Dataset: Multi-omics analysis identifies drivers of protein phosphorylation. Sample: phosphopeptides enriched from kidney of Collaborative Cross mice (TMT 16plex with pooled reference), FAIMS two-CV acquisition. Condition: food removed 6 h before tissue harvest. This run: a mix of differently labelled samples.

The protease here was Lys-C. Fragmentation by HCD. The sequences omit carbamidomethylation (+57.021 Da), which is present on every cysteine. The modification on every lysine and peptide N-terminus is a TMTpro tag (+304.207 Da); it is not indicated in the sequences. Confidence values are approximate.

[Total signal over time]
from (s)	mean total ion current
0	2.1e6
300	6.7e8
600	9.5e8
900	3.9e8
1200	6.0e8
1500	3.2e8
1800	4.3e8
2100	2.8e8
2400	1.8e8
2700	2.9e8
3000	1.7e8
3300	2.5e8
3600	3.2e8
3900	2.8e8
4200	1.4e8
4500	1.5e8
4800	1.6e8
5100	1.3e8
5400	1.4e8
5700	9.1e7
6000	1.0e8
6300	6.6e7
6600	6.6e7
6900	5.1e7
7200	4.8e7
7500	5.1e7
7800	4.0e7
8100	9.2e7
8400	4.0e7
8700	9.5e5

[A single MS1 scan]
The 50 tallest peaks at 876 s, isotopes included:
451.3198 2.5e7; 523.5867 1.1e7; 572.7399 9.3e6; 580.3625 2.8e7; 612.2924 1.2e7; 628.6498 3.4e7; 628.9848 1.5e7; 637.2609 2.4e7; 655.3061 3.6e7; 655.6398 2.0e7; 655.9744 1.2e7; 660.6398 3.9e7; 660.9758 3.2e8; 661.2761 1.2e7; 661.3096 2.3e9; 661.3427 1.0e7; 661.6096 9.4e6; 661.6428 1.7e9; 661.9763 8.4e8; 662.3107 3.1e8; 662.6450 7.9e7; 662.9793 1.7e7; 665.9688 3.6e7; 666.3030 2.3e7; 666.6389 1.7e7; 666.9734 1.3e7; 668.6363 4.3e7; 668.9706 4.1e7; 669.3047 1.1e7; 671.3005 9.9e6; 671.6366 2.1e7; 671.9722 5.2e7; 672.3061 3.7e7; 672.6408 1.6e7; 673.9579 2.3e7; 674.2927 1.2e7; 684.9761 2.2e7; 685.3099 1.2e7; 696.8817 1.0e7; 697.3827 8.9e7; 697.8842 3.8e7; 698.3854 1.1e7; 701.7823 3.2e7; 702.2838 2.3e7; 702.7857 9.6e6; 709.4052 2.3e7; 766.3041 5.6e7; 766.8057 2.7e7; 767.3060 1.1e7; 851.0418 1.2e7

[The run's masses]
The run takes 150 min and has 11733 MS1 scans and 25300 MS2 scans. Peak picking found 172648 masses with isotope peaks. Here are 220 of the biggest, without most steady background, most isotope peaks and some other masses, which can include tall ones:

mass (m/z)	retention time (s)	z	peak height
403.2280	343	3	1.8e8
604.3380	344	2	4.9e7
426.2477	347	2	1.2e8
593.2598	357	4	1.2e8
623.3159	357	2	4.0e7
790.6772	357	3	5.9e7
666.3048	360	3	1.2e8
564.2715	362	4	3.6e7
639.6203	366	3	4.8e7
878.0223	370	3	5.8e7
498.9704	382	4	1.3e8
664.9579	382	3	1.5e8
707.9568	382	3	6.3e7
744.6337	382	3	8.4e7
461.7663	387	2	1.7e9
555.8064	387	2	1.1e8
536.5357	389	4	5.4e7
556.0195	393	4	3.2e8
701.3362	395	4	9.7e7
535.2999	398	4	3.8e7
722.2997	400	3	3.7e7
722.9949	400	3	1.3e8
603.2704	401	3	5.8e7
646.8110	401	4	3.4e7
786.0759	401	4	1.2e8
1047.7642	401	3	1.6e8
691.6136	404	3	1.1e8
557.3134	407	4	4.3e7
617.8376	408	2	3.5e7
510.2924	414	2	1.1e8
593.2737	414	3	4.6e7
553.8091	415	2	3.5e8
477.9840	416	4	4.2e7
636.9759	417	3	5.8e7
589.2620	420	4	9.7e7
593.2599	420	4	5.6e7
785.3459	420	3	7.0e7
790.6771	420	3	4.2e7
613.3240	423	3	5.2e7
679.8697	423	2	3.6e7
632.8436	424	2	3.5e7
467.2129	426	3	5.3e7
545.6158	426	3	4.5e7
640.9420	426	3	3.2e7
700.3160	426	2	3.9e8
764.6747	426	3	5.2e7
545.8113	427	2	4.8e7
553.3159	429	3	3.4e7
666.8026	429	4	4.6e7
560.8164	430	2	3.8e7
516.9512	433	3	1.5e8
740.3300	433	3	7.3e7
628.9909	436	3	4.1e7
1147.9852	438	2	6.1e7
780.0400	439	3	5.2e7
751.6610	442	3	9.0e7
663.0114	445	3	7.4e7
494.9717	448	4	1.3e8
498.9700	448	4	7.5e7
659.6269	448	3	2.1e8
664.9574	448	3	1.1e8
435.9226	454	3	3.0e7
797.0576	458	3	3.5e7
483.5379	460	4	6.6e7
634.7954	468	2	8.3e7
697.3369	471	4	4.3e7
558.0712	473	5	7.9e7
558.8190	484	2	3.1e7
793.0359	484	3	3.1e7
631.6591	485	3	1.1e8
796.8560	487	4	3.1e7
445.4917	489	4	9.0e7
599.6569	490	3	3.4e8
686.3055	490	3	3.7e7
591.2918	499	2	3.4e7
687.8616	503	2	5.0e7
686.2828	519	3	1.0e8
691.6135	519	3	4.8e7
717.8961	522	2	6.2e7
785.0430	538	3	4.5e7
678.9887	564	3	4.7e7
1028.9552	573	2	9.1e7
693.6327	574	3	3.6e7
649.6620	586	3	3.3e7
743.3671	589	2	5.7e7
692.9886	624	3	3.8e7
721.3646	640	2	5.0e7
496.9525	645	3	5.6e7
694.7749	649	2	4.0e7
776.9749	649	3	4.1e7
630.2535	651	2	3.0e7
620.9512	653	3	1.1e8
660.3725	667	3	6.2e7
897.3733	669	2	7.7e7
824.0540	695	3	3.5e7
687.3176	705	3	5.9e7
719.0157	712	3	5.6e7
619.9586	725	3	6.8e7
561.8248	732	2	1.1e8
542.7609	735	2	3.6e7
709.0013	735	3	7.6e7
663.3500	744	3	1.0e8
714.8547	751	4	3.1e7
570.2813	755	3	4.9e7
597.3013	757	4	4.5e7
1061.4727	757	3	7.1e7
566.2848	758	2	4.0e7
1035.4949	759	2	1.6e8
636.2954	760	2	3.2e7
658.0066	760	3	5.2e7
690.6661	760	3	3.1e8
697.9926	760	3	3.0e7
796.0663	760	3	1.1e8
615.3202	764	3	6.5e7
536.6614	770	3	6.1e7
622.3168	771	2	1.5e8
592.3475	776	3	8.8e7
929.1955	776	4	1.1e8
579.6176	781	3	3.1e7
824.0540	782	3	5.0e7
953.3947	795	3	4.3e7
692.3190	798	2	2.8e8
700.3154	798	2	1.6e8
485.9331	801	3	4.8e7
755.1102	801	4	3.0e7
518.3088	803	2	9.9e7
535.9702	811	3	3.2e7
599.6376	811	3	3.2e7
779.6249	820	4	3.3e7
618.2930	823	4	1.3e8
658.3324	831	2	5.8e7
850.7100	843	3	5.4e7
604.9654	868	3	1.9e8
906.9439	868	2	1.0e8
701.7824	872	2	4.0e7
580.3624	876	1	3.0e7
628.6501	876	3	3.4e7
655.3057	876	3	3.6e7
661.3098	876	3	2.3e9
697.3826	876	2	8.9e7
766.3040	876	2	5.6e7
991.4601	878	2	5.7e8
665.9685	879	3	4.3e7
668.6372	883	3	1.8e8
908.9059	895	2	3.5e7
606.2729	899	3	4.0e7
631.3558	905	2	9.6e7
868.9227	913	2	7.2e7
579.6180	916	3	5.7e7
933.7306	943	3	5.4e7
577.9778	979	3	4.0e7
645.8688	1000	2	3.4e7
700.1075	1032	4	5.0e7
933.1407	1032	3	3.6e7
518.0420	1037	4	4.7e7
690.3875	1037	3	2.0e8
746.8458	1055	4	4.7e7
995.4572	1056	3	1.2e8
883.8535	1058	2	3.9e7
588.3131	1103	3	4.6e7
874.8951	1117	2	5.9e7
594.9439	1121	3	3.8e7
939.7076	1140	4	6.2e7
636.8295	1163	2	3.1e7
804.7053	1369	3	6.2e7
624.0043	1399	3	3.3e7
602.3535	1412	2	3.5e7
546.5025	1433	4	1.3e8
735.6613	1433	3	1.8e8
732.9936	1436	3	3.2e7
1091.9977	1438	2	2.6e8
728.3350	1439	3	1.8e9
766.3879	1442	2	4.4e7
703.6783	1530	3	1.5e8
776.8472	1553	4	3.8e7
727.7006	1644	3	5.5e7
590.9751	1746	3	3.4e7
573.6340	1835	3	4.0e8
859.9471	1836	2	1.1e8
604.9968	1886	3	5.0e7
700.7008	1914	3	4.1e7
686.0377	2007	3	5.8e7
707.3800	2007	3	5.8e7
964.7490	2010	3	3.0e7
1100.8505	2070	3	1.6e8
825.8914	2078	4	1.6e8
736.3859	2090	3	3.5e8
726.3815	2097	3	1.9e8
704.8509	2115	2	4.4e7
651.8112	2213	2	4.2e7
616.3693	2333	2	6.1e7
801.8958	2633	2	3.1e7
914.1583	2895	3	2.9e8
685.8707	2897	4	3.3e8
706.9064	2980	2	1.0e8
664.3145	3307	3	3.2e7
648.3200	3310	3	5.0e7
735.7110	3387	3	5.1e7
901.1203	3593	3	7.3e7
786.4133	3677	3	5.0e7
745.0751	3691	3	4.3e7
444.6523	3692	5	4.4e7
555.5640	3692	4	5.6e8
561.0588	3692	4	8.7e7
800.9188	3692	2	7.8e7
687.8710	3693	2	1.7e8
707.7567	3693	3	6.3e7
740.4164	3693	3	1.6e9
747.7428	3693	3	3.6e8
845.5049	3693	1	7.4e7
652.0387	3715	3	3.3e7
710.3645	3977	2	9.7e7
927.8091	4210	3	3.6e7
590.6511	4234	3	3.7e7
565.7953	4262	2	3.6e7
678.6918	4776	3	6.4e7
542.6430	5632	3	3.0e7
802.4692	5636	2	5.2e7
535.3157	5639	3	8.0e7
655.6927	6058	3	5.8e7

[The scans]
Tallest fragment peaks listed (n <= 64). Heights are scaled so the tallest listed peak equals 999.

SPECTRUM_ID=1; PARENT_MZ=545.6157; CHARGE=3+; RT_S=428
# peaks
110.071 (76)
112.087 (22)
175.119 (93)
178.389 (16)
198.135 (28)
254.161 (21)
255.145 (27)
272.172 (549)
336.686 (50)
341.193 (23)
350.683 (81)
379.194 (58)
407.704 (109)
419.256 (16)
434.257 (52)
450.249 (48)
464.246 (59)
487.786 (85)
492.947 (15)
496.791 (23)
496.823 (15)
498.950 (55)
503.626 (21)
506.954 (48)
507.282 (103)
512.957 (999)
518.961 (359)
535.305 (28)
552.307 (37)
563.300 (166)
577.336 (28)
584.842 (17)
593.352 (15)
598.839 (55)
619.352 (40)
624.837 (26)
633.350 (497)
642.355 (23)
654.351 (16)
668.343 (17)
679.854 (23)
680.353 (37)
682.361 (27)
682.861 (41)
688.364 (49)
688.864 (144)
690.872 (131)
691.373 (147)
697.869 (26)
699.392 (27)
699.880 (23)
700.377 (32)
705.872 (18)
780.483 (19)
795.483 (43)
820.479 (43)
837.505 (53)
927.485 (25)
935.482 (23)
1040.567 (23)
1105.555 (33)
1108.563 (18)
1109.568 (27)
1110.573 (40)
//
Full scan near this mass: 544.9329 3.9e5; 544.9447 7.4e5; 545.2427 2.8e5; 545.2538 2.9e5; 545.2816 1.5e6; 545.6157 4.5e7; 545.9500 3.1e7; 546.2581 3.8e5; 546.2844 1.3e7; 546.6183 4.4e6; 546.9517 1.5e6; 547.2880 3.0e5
Possible peptides:
* EEHGGLIRS(+79.97)PR, 99%
Protein: Splicing factor U2AF 65 kDa subunit (U2af2, P26369)
Peak labels: 110.071 H immonium | 112.087 R-NH3 immonium | 175.119 y1 | 254.161 y2-H2O | 255.145 y2-NH3 | 272.172 y2 | 341.193 y3-H3PO4 | 350.683 b3²⁺ | 379.194 b4²⁺ | 407.704 b5²⁺ | 419.256 y8-H3PO4²⁺ | 434.257 b1 | 464.246 b6²⁺ | 487.786 y9-H3PO4²⁺ | 512.957 p-H3PO4³⁺ | 535.305 a2 | 552.307 y10-H3PO4²⁺ | 563.300 b2 | 598.839 b8²⁺ | 633.350 b9-H3PO4²⁺ | 780.483 y7-H3PO4 | 837.505 y8-H3PO4 | 927.485 b6 | 935.482 y8 | 1040.567 b7

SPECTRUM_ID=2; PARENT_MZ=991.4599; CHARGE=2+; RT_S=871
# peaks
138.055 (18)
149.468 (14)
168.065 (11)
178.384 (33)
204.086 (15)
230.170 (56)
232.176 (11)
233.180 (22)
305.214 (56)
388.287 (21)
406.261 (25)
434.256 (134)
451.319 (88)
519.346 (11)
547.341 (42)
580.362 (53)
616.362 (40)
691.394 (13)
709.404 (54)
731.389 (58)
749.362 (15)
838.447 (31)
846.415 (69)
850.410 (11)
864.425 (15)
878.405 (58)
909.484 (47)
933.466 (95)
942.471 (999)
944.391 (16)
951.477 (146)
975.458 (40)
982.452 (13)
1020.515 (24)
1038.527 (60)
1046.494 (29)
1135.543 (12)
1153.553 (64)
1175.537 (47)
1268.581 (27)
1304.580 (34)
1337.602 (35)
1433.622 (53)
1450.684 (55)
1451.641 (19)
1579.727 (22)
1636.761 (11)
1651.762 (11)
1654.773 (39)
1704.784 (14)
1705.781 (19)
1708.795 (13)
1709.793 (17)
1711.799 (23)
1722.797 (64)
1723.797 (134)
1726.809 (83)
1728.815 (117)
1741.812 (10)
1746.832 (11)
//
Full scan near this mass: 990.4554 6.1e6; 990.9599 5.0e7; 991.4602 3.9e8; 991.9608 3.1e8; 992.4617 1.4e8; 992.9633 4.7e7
Possible peptides:
* EIS(+79.97)DDEAEEEK, 99%
Protein: Heat shock protein HSP 90-beta (Hsp90ab1, P11499)
Peak labels: 305.214 whole tag | 406.261 a1 | 434.256 b1 | 451.319 y1 | 519.346 a2 | 547.341 b2 | 580.362 y2 | 616.362 b3-H3PO4 | 691.394 y3-H2O | 709.404 y3 | 731.389 b4-H3PO4 | 838.447 y4 | 846.415 b5-H3PO4 | 909.484 y5 | 942.471 p-H3PO4²⁺ | 944.391 b5 | 975.458 b6-H3PO4 | 982.452 p-H2O²⁺ | 1020.515 y6-H2O | 1038.527 y6 | 1046.494 b7-H3PO4 | 1135.543 y7-H2O | 1153.553 y7 | 1175.537 b8-H3PO4 | 1268.581 y8 | 1304.580 b9-H3PO4 | 1337.602 y9-H3PO4 | 1433.622 b10-H3PO4 | 1450.684 y10-H3PO4

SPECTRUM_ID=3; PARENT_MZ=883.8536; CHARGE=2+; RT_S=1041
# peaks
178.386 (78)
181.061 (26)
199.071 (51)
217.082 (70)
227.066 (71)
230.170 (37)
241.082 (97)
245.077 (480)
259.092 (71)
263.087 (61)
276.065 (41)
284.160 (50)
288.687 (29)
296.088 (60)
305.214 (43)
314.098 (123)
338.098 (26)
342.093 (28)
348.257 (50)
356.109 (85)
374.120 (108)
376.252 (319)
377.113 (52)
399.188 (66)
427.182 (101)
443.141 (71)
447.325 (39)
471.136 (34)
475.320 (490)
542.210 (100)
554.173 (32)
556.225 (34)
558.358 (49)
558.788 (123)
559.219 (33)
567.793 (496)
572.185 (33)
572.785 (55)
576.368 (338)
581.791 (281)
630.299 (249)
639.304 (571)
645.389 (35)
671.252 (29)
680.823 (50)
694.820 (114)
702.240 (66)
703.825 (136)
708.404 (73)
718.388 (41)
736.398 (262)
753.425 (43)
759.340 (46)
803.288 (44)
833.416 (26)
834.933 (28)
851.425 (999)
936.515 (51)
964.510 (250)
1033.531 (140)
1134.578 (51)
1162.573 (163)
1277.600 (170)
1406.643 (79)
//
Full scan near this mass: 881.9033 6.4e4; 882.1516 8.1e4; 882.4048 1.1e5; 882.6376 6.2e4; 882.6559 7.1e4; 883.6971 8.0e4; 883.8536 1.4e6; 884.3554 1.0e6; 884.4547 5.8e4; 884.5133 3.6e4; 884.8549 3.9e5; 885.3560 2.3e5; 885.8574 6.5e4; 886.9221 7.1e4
Possible peptides:
* AVTCDIS(+79.97)EDEED, 99%
Protein: Choline-phosphate cytidylyltransferase A (Pcyt1a, P49586)
Peak labels: 241.082 internal EE-H2O | 245.077 y2-H2O | 259.092 internal EE | 263.087 y2 | 276.065 internal CD | 305.214 whole tag | 348.257 a1 | 374.120 y3-H2O | 376.252 b1 | 377.113 internal TCD | 447.325 a2 | 475.320 b2 | 558.358 b3-H2O | 576.368 b3 | 708.404 a4 | 718.388 b4-H2O | 736.398 b4 | 833.416 b5-H2O | 851.425 b5 | 936.515 a6 | 964.510 b6 | 1033.531 b7-H3PO4 | 1162.573 b8-H3PO4 | 1277.600 b9-H3PO4 | 1406.643 b10-H3PO4

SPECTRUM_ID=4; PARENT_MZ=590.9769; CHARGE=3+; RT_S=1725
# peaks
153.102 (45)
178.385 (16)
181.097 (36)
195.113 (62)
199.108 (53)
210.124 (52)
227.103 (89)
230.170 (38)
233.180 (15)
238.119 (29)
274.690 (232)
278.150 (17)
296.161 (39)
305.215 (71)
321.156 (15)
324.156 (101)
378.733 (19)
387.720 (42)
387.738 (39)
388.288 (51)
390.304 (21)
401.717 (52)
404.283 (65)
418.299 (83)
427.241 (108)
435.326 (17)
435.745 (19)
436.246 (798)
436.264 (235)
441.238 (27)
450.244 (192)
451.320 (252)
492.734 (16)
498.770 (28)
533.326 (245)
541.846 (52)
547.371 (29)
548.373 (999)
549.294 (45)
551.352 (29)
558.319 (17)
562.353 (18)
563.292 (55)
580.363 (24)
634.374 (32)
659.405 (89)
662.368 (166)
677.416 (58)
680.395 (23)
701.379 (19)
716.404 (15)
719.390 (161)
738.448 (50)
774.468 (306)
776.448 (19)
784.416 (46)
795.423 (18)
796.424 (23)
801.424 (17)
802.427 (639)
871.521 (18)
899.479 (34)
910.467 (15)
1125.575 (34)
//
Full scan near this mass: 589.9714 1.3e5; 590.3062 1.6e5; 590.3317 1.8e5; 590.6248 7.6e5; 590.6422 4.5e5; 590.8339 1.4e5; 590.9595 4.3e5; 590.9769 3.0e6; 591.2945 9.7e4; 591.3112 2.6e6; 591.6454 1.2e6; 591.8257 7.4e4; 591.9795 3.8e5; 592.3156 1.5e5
Possible peptides:
* LDEGT(+79.97)PPEPK, 99%
Protein: Talin 2 (Tln2, A0A1L1SQ51)
Peak labels: 195.113 internal PP | 199.108 internal PE-CO | 227.103 internal PE | 274.690 y2²⁺ | 305.215 whole tag | 324.156 internal PPE | 378.733 y4-H2O²⁺ | 387.738 y4²⁺ | 390.304 a1 | 418.299 b1 | 436.264 y5²⁺ | 451.320 y1 | 533.326 b2 | 548.373 y2 | 558.319 p-H3PO4³⁺ | 634.374 a3 | 659.405 y3-H2O | 662.368 b3 | 677.416 y3 | 701.379 b4-H2O | 719.390 b4 | 774.468 y4 | 802.427 b5-H3PO4 | 871.521 y5 | 899.479 b6-H3PO4 | 1125.575 b8-H3PO4

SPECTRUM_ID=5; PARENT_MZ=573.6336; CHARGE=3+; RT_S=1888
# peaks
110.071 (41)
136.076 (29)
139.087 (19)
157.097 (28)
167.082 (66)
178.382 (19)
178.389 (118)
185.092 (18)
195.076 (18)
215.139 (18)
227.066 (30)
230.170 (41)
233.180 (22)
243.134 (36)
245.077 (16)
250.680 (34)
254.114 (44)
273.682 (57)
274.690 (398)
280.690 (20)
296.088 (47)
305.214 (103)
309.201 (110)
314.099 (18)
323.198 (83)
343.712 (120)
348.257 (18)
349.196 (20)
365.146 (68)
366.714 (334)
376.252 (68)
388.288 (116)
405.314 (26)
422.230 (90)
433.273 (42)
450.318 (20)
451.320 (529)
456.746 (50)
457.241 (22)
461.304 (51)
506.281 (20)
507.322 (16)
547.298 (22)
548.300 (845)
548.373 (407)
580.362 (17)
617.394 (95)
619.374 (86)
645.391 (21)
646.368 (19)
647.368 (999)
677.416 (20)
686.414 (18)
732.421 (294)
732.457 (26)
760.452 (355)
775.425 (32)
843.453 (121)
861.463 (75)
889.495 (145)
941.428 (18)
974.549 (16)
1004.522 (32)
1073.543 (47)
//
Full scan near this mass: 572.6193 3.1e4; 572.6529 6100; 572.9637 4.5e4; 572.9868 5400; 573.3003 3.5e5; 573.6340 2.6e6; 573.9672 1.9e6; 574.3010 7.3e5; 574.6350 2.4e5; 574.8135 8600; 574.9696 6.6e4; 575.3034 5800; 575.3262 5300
Possible peptides:
* AGDVLEDS(+79.97)PK, 99%
Protein: Hepatoma-derived growth factor (Hdgf, P51859)
Peak labels: 215.139 internal LE-CO | 227.066 internal ED-H2O | 243.134 internal LE | 245.077 internal ED | 274.690 y2²⁺ | 305.214 whole tag | 309.201 y3-H3PO4²⁺ | 348.257 a1 | 366.714 y4-H3PO4²⁺ | 376.252 b1 | 433.273 b2 | 451.320 y1 | 548.300 b3 | 548.373 y2 | 617.394 y3-H3PO4 | 619.374 a4 | 647.368 b4 | 732.421 y4-H3PO4 | 732.457 a5 | 760.452 b5 | 861.463 y5-H3PO4 | 889.495 b6 | 941.428 y5-H2O | 974.549 y6-H3PO4 | 1004.522 b7 | 1073.543 b8-H3PO4

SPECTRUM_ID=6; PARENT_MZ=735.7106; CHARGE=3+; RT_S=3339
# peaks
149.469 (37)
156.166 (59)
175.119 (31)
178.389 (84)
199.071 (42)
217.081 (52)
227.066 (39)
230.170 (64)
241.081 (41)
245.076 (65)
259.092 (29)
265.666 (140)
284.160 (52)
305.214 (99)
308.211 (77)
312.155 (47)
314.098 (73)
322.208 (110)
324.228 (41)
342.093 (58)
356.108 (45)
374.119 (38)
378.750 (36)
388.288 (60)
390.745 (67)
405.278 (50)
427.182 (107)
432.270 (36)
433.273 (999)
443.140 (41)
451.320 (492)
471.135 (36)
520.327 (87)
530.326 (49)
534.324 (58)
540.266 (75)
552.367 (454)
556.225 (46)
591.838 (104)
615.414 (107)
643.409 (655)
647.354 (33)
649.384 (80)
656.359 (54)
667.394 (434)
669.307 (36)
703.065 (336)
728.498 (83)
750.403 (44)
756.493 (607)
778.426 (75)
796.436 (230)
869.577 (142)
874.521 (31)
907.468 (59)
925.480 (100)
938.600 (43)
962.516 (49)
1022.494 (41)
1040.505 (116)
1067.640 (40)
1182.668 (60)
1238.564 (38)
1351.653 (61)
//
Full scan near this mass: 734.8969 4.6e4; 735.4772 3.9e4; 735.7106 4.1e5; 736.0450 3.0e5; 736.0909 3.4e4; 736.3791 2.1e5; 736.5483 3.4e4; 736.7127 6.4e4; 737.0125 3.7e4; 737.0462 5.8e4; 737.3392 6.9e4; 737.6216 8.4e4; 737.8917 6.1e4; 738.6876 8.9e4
Possible peptides:
* QPLLLS(+79.97)EDEEDTK, 99%
Protein: Eukaryotic translation initiation factor 3 subunit C (Eif3c, Q8R1B4)
Peak labels: 199.071 internal DT-H2O | 217.081 internal DT | 227.066 internal ED-H2O | 241.081 internal EE-H2O | 245.076 internal ED | 259.092 internal EE | 305.214 whole tag | 324.228 internal PLL | 356.108 internal EDE-H2O | 374.119 internal EDE | 405.278 a1 | 433.273 b1 | 451.320 y1 | 530.326 b2 | 552.367 y2 | 615.414 a3 | 643.409 b3 | 649.384 y3-H2O | 667.394 y3 | 728.498 a4 | 756.493 b4 | 778.426 y4-H2O | 796.436 y4 | 869.577 b5 | 907.468 y5-H2O | 925.480 y5 | 938.600 b6-H3PO4 | 1022.494 y6-H2O | 1040.505 y6 | 1067.640 b7-H3PO4 | 1182.668 b8-H3PO4 | 1238.564 y8-H3PO4 | 1351.653 y9-H3PO4

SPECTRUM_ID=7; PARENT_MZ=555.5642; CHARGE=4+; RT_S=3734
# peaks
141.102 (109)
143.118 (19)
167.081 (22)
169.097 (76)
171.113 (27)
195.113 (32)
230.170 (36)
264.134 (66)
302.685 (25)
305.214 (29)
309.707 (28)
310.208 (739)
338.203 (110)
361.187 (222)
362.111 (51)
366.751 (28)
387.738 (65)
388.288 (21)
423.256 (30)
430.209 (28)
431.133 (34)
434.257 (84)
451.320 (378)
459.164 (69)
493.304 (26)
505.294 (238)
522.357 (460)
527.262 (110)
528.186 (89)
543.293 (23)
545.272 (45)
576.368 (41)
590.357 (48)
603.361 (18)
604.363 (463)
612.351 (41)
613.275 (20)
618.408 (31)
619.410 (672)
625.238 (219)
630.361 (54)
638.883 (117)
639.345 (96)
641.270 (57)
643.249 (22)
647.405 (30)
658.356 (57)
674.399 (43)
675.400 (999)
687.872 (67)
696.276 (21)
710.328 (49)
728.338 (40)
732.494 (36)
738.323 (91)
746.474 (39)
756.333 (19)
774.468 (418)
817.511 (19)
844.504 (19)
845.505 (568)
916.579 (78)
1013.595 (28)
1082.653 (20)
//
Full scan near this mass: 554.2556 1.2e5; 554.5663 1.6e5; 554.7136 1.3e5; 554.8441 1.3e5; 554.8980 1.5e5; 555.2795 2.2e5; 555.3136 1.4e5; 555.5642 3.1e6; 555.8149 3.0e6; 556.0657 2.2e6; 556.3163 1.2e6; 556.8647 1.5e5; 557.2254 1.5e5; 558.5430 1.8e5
Possible peptides:
* EAVAVAPPPS(+79.97)PSLPAK, 95%
Protein: Low-density lipoprotein receptor-related protein 2 (Lrp2, A2ARV4)
Peak labels: 141.102 internal AP-CO | 143.118 internal AV-CO | 169.097 internal AP | 171.113 internal AV | 195.113 internal PP | 305.214 whole tag | 310.208 y3²⁺ | 362.111 internal PPS(+79.97) | 366.751 y4²⁺ | 434.257 b1 | 451.320 y1 | 459.164 internal PPPS(+79.97) | 493.304 y7-H3PO4²⁺ | 505.294 b2 | 522.357 y2 | 576.368 a3 | 590.357 y9-H3PO4²⁺ | 604.363 b3 | 619.410 y3 | 638.883 y10-H3PO4²⁺ | 639.345 y9²⁺ | 643.249 internal PPPS(+79.97)PS | 647.405 a4 | 674.399 y11-H3PO4²⁺ | 675.400 b4 | 687.872 y10²⁺ | 732.494 y4 | 746.474 a5 | 774.468 b5 | 817.511 a6 | 844.504 y15-H3PO4²⁺ | 845.505 b6 | 916.579 y6 | 1082.653 y8-H3PO4

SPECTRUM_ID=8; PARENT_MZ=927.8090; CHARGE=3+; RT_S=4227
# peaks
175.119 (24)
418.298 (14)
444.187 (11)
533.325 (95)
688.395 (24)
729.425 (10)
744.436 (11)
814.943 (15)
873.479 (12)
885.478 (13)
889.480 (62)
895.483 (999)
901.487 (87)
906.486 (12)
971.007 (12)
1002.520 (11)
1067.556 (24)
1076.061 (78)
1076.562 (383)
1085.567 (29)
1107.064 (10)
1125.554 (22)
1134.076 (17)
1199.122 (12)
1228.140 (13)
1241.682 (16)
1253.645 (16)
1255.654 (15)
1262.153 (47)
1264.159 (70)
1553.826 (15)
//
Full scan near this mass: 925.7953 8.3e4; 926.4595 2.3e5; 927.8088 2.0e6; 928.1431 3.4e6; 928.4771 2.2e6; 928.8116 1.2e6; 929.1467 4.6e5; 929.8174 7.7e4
Possible peptides:
* LDPAQS(+79.97)ASRENLLEEQGSIALR, 50%
* LDPAQSAS(+79.97)RENLLEEQGSIALR, 40%
Protein: Spectrin alpha chain, non-erythrocytic 1 (Sptan1, P16546)
Peak labels, taking the likeliest candidate: 175.119 y1 | 418.298 b1 | 533.325 b2 | 744.436 y7 | 873.479 y8 | 1002.520 y9 | 1076.061 y20-H3PO4²⁺

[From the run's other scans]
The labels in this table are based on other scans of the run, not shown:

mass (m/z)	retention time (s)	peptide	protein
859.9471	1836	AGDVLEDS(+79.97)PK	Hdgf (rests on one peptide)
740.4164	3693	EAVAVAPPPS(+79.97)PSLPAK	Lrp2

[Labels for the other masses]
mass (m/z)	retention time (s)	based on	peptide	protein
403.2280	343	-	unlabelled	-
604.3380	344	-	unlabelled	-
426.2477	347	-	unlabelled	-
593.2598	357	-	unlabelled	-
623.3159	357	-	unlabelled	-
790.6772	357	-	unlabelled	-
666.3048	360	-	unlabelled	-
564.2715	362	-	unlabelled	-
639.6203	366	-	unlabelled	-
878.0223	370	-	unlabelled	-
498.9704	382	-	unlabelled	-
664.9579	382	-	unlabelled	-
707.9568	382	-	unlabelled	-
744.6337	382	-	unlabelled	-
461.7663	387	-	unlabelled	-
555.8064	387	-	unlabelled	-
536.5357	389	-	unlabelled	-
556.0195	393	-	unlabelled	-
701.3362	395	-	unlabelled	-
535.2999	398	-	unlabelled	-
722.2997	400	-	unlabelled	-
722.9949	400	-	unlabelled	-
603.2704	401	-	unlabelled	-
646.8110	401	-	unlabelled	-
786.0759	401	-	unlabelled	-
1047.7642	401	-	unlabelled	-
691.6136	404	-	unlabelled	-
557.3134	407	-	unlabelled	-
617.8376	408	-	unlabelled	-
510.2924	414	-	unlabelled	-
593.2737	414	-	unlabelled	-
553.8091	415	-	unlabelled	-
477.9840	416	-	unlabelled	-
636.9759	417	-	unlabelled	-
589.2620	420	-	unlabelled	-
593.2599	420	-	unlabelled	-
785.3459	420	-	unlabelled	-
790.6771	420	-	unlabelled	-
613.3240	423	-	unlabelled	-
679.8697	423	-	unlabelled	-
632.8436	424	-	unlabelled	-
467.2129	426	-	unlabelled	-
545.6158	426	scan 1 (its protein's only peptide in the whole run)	EEHGGLIRS(+79.97)PR	U2af2 (rests on one peptide)
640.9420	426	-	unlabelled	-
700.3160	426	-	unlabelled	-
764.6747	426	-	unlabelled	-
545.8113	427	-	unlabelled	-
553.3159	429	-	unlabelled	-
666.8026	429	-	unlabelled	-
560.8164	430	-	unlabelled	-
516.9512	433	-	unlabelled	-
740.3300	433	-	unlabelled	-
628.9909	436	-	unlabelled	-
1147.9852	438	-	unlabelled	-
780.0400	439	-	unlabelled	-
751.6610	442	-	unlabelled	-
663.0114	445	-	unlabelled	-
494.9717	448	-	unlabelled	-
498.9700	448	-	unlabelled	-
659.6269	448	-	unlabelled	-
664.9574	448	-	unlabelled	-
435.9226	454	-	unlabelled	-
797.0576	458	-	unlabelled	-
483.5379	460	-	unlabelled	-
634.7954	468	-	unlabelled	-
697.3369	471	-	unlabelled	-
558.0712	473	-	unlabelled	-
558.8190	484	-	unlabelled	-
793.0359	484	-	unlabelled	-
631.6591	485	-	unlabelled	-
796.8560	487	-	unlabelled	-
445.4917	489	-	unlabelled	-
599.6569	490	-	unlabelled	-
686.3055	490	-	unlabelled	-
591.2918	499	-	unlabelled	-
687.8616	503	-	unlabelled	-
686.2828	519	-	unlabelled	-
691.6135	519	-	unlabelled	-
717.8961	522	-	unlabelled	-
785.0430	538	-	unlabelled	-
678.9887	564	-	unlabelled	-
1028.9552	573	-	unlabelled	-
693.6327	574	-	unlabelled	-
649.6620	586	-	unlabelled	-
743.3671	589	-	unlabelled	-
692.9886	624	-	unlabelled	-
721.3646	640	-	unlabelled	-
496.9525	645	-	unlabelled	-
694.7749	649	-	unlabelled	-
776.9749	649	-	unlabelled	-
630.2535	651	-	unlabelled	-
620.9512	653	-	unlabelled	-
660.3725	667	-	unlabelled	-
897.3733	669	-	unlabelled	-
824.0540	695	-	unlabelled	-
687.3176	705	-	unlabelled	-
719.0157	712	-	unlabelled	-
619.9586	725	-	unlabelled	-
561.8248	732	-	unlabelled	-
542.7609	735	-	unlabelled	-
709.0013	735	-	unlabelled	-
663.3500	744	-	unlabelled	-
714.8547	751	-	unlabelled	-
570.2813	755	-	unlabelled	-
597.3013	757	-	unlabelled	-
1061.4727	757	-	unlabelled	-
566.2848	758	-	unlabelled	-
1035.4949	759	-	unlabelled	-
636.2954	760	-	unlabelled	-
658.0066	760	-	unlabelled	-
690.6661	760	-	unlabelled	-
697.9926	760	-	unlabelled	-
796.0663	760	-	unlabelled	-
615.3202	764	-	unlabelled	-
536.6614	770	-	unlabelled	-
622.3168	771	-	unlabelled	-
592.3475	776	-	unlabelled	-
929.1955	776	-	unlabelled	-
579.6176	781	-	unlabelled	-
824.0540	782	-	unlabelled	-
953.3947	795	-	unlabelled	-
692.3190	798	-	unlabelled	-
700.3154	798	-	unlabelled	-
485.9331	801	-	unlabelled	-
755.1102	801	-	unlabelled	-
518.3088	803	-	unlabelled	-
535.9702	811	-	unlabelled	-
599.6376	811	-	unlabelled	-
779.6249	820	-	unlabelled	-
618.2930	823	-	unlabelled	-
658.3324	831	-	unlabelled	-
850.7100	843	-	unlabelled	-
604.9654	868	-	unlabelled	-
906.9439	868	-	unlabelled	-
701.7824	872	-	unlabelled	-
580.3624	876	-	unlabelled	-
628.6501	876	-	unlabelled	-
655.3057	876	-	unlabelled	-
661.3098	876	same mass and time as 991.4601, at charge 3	EIS(+79.97)DDEAEEEK	Hsp90ab1
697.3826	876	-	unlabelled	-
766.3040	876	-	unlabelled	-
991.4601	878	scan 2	EIS(+79.97)DDEAEEEK	Hsp90ab1
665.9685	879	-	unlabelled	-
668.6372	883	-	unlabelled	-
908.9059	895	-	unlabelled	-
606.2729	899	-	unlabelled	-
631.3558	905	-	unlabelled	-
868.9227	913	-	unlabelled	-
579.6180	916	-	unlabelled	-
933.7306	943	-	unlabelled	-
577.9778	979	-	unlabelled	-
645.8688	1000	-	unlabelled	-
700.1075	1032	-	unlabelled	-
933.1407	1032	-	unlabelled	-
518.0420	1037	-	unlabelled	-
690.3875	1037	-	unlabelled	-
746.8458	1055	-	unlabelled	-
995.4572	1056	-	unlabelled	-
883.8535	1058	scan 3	AVTCDIS(+79.97)EDEED	Pcyt1a
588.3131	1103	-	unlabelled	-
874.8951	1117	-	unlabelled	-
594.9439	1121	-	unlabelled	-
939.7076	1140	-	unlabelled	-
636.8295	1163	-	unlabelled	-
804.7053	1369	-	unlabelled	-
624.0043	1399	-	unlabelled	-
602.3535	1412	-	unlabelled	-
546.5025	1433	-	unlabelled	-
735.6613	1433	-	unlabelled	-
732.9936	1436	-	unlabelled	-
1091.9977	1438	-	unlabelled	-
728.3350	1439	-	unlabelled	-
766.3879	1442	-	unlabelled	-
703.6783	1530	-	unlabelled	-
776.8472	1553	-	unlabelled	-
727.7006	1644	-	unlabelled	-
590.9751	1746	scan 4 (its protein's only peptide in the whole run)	LDEGT(+79.97)PPEPK	Tln2 (rests on one peptide)
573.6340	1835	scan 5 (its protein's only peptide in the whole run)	AGDVLEDS(+79.97)PK	Hdgf (rests on one peptide)
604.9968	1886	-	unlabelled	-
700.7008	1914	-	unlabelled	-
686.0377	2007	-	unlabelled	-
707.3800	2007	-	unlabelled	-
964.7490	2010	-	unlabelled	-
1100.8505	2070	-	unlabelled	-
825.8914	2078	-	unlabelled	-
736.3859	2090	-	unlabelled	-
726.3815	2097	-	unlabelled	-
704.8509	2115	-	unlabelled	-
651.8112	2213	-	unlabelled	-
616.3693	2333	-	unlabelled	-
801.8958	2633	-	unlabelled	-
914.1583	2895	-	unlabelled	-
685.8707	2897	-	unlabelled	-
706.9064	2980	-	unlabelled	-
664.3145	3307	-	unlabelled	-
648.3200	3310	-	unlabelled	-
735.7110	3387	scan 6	QPLLLS(+79.97)EDEEDTK	Eif3c
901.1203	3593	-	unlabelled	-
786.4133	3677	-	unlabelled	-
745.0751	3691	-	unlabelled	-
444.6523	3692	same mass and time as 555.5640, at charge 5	EAVAVAPPPS(+79.97)PSLPAK	Lrp2
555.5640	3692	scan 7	EAVAVAPPPS(+79.97)PSLPAK	Lrp2
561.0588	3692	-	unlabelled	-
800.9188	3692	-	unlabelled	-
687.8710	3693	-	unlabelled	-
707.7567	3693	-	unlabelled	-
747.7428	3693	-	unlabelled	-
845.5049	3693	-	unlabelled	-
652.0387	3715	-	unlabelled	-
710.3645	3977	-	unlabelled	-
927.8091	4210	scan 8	LDPAQS(+79.97)ASRENLLEEQGSIALR (site uncertain)	Sptan1
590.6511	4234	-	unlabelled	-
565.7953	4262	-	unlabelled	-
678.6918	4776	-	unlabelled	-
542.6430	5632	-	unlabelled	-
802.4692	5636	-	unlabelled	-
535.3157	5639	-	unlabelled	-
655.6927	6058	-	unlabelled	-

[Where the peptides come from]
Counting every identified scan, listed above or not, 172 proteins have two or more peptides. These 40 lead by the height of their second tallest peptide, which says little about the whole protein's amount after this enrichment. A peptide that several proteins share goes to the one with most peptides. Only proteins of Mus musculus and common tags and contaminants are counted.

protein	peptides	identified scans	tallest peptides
Heat shock protein HSP 90-beta (Hsp90ab1, P11499)	4	18	5.7e8 1.9e7 5.3e6
Eukaryotic translation initiation factor 3 subunit C (Eif3c, Q8R1B4)	2	8	5.1e7 1.1e7
Hemoglobin subunit alpha (Hba, P01942)	4	5	8.4e6 6.0e6 9.6e5
Ladinin-1 (Lad1, P57016)	3	4	6.7e6 6.0e6 0
Paralemmin-1 (Palm, Q9Z0P4)	4	5	9.9e6 4.8e6 1.1e6
Secretogranin-1 (Chgb, P16014)	2	3	6.9e6 4.6e6
Serine/arginine repetitive matrix protein 2 (Srrm2, Q8BTI8)	8	8	6.2e6 3.2e6 1.7e6
Nuclear ubiquitous casein and cyclin-dependent kinase substrate 1 (Nucks1, Q80XU3)	8	8	7.7e6 3.2e6 1.6e6
Electrogenic sodium bicarbonate cotransporter 1 (Slc4a4, O88343)	3	5	2.9e7 3.2e6 1.3e6
Hemoglobin subunit beta-1 (Hbb-b1, P02088)	9	12	4.2e6 3.0e6 1.7e6
Cordon-bleu protein-like 1 (Cobll1, Q3UMF0)	4	5	8.5e6 3.0e6 8.4e5
Vinculin (Vcl, Q64727)	6	16	3.3e6 2.9e6 2.4e6
Isoform 5 of Sorbin and SH3 domain-containing protein 2 (Sorbs2, Q3UTJ2-5) (or a close relative)	2	3	2.8e7 2.8e6
Remodeling and spacing factor 1 (Rsf1, E9PWW9)	2	2	4.5e6 2.8e6
Interferon regulatory factor 2-binding protein 1 (Irf2bp1, Q8R3Y8)	3	5	3.9e6 2.7e6 1.0e5
17S U2 SnRNP complex component HTATSF1 (Htatsf1, Q8BGC0)	2	3	5.8e6 2.5e6
Nesprin-2 (Syne2, Q6ZWQ0)	2	2	2.7e6 2.4e6
Erythrocyte membrane protein band 4.1 like 3 (Epb41l3, A0A5F8MPE1)	3	3	1.3e7 2.3e6 0
Unconventional myosin-XVIIIa (Myo18a, A0A4Y5WWJ7)	2	3	2.3e6 2.3e6
Pleckstrin homology-like domain family B member 2 (Phldb2, Q8K1N2)	2	2	8.3e6 2.3e6
AP2-associated protein kinase 1 (Aak1, Q3UHJ0)	3	5	4.5e6 2.1e6 0
Zinc finger Ran-binding domain-containing protein 2 (Zranb2, Q9R020)	3	3	1.2e7 2.1e6 1.6e6
Syntaxin-7 (Stx7, O70439)	2	3	1.5e7 2.1e6
SAFB-like transcription modulator (Sltm, Q8CH25)	2	3	1.5e7 1.9e6
Sodium/potassium-transporting ATPase subunit alpha-1 (Atp1a1, Q8VDN2)	7	9	4.0e6 1.8e6 9.3e5
AHNAK nucleoprotein (Ahnak, E9Q616)	9	11	2.0e6 1.7e6 1.1e6
Microtubule-associated protein 4 (Map4, P27546)	3	4	9.2e6 1.7e6 5.9e5
Serine and arginine-rich splicing factor 11 (Srsf11, F6RDI8)	2	2	6.5e6 1.6e6
Band 4.1-like protein 1 (Epb41l1, Q9Z2H5)	4	4	3.4e6 1.5e6 1.0e6
Catenin delta-1 (Ctnnd1, P30999)	3	4	3.7e6 1.4e6 3.4e5
Serine/threonine-protein kinase PRP4 homolog (Prp4k, Q61136)	3	3	9.8e6 1.4e6 2.0e5
Perilipin-1 (Plin1, Q8CGN5)	2	2	2.3e6 1.4e6
Bcl-2-associated transcription factor 1 (Bclaf1, Q8K019)	4	7	1.7e7 1.3e6 0
Eukaryotic translation initiation factor 4B (Eif4b, Q8BGD9)	3	6	1.2e7 1.2e6 6.6e5
182 kDa tankyrase-1-binding protein (Tnks1bp1, P58871)	3	4	1.1e7 1.2e6 5.7e5
Solute carrier family 23 member 1 (Slc23a1, Q9Z2J0)	3	5	1.4e7 1.1e6 0
NHS-like protein 3 (Nhsl3, A2A7S8)	3	4	1.7e6 1.1e6 0
Splicing factor 3A subunit 1 (Sf3a1, Q8K4Z5)	2	4	1.6e6 1.1e6
Thyroid hormone receptor-associated protein 3 (Thrap3, Q569Z6)	5	5	8.0e6 1.0e6 8.9e5
Low-density lipoprotein receptor-related protein 2 (Lrp2, A2ARV4)	5	13	1.6e9 9.6e5 3.1e5